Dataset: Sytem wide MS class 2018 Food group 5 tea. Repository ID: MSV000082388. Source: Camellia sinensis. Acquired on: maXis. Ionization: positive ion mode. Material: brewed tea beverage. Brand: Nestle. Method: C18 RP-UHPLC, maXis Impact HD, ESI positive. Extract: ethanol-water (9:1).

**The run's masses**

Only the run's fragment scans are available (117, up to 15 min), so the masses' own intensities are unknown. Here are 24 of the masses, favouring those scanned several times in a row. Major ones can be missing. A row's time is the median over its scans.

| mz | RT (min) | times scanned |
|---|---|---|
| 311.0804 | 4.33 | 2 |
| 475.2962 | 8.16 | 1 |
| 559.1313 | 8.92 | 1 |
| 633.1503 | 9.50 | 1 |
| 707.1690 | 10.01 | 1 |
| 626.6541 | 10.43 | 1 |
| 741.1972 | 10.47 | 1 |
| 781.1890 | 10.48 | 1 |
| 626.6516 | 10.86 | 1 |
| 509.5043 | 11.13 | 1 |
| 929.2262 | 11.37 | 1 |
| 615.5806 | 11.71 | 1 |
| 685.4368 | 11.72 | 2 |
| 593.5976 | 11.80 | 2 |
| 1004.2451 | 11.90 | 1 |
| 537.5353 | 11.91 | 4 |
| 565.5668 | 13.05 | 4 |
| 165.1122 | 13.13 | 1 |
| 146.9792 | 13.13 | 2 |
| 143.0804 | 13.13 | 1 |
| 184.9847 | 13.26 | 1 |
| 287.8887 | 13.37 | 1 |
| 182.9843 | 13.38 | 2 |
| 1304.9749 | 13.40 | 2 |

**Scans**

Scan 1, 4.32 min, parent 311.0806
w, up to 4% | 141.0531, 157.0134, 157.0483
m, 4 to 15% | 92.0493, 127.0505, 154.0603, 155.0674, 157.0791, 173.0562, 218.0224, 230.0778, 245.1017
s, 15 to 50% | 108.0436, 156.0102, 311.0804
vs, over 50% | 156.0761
[M+H]+ of C12H14N4O4S, probably Sulfadimethoxine, COc1cc(NS(=O)(=O)c2ccc(N)cc2)nc(OC)n1.
Candidates for C12H14N4O4S [M+H]+, with the chance of each:
  Sulfadimethoxine, COc1cc(NS(=O)(=O)c2ccc(N)cc2)nc(OC)n1: 79%
  sulphamoprine, COc1cc(OC)nc(NS(=O)(=O)c2ccc(N)cc2)n1: 9%
  Sulfadoxine, COc1ncnc(NS(=O)(=O)c2ccc(N)cc2)c1OC: 5%
  other: 7%
Annotated peaks:
  m/z 92.0493 C6H6N+ (piece *c1ccc(N)cc1)
  m/z 108.0436 C6H6NO+
  m/z 127.0505 C5H7N2O2+
  m/z 154.0603 C6H8N3O2+ (piece *Nc1cc(OC)nc(OC)n1)
  m/z 156.0102 C6H6NO2S+ (piece *S(=O)(=O)c1ccc(N)cc1)
  m/z 156.0761 C6H10N3O2+ (piece *Nc1cc(OC)nc(OC)n1)
  m/z 173.0562 C6H9N2O4+
  m/z 218.0224 C6H8N3O4S+ (piece *S(=O)(=O)Nc1cc(OC)nc(OC)n1)
  m/z 245.1017 C12H13N4O2+ (H2O2S lost)
  m/z 311.0804 precursor

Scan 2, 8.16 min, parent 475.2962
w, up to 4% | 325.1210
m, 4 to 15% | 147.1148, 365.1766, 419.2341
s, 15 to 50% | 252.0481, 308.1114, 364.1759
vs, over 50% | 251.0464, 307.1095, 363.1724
Likely formula C28H43O4P ([M+H]+, ion C28H44O4P+). Likely class: Organic phosphoric acids and derivatives.
Annotated peaks:
  m/z 251.0464 C12H12O4P+
  m/z 307.1095 C16H20O4P+
  m/z 363.1724 C20H28O4P+
  m/z 419.2341 C24H36O4P+ (C4H8 lost)

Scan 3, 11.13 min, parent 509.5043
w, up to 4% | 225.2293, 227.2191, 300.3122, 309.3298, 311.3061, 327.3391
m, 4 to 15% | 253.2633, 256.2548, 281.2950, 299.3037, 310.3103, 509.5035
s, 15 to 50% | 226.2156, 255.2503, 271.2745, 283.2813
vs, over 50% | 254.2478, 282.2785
[M+H]+ of C32H64N2O2; a weak lead is N-[2-(tetradecanoylamino)ethyl]hexadecanamide, CCCCCCCCCCCCCCCC(=O)NCCNC(=O)CCCCCCCCCCCCC or something close to it.
Annotated peaks:
  m/z 226.2156 C14H28NO+
  m/z 253.2633 C16H33N2+
  m/z 254.2478 C16H32NO+
  m/z 271.2745 C16H35N2O+
  m/z 281.2950 C18H37N2+
  m/z 282.2785 C18H36NO+
  m/z 299.3037 C18H39N2O+
  m/z 310.3103 C20H40NO+
  m/z 509.5035 precursor

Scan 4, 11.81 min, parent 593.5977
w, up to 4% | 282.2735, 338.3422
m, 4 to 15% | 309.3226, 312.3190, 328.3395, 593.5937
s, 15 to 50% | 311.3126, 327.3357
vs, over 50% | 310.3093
Likely CCCCCCCCCCCCCCCCCC(=O)NCCNC(=O)CCCCCCCCCCCCCCCCC or a close isomer (C38H76N2O2, [M+H]+).
Annotated peaks:
  m/z 310.3093 C20H40NO+
  m/z 327.3357 C20H43N2O+
  m/z 593.5937 precursor

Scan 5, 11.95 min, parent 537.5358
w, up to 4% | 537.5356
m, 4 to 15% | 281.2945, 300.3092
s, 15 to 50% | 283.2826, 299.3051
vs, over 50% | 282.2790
[M+H]+ of C34H68N2O2; a weak lead is N-[2-(hexadecanoylamino)ethyl]hexadecanamide, CCCCCCCCCCCCCCCC(=O)NCCNC(=O)CCCCCCCCCCCCCCC or something close to it. Likely class: Fatty Acyls.
Annotated peaks:
  m/z 281.2945 C18H37N2+
  m/z 282.2790 C18H36NO+
  m/z 299.3051 C18H39N2O+
  m/z 537.5356 precursor

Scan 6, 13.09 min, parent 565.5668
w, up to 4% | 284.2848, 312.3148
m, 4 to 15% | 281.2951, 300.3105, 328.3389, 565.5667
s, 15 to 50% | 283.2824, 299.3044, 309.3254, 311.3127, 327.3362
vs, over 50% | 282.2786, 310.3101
Likely N-[2-(hexadecanoylamino)ethyl]octadecanamide, CCCCCCCCCCCCCCCCCC(=O)NCCNC(=O)CCCCCCCCCCCCCCC or a close isomer (C36H72N2O2, [M+H]+). Likely class: Fatty Acyls.
Annotated peaks:
  m/z 281.2951 C18H37N2+
  m/z 282.2786 C18H36NO+
  m/z 299.3044 C18H39N2O+
  m/z 309.3254 C20H41N2+
  m/z 310.3101 C20H40NO+
  m/z 327.3362 C20H43N2O+
  m/z 565.5667 precursor

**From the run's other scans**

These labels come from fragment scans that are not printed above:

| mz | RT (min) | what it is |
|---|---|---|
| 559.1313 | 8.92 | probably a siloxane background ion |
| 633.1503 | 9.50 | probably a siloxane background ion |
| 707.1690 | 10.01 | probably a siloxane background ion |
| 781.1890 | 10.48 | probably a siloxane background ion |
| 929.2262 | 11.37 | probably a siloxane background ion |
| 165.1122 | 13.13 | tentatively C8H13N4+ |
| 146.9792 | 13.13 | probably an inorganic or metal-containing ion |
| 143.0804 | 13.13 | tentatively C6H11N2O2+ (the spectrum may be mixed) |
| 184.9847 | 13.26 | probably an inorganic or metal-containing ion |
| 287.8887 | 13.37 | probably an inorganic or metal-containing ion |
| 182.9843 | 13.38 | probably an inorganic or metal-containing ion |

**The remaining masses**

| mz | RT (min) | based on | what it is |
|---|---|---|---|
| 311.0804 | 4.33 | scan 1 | likely Sulfadimethoxine, C12H14N4O4S [M+H]+, often an added standard |
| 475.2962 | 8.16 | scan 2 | probably C28H43O4P [M+H]+ |
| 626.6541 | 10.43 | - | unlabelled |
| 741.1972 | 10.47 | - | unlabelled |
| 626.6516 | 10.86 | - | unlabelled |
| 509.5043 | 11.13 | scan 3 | tentatively N-[2-(tetradecanoylamino)ethyl]hexadecanamide or an isomer, C32H64N2O2 [M+H]+, usually a lab contaminant |
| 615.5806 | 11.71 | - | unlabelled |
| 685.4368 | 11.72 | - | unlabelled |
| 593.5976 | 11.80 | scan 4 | likely CCCCCCCCCCCCCCCCCC(=O)NCCNC(=O)CCCCCCCCCCCCCCCCC or an isomer, C38H76N2O2 [M+H]+, usually a lab contaminant |
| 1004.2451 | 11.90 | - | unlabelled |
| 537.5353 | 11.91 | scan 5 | tentatively N-[2-(hexadecanoylamino)ethyl]hexadecanamide or an isomer, C34H68N2O2 [M+H]+, usually a lab contaminant |
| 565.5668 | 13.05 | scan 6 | likely N-[2-(hexadecanoylamino)ethyl]octadecanamide or an isomer, C36H72N2O2 [M+H]+, usually a lab contaminant |
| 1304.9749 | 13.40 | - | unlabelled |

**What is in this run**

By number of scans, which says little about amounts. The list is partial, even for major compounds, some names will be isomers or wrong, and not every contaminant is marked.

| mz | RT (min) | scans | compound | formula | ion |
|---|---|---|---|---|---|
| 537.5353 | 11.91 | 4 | tentatively N-[2-(hexadecanoylamino)ethyl]hexadecanamide or an isomer, usually a lab contaminant | C34H68N2O2 | [M+H]+ |
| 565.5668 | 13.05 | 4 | likely N-[2-(hexadecanoylamino)ethyl]octadecanamide or an isomer, usually a lab contaminant | C36H72N2O2 | [M+H]+ |
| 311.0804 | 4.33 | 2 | likely Sulfadimethoxine, often an added standard | C12H14N4O4S | [M+H]+ |
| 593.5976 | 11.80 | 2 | likely CCCCCCCCCCCCCCCCCC(=O)NCCNC(=O)CCCCCCCCCCCCCCCCC or an isomer, usually a lab contaminant | C38H76N2O2 | [M+H]+ |
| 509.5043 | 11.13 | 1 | tentatively N-[2-(tetradecanoylamino)ethyl]hexadecanamide or an isomer, usually a lab contaminant | C32H64N2O2 | [M+H]+ |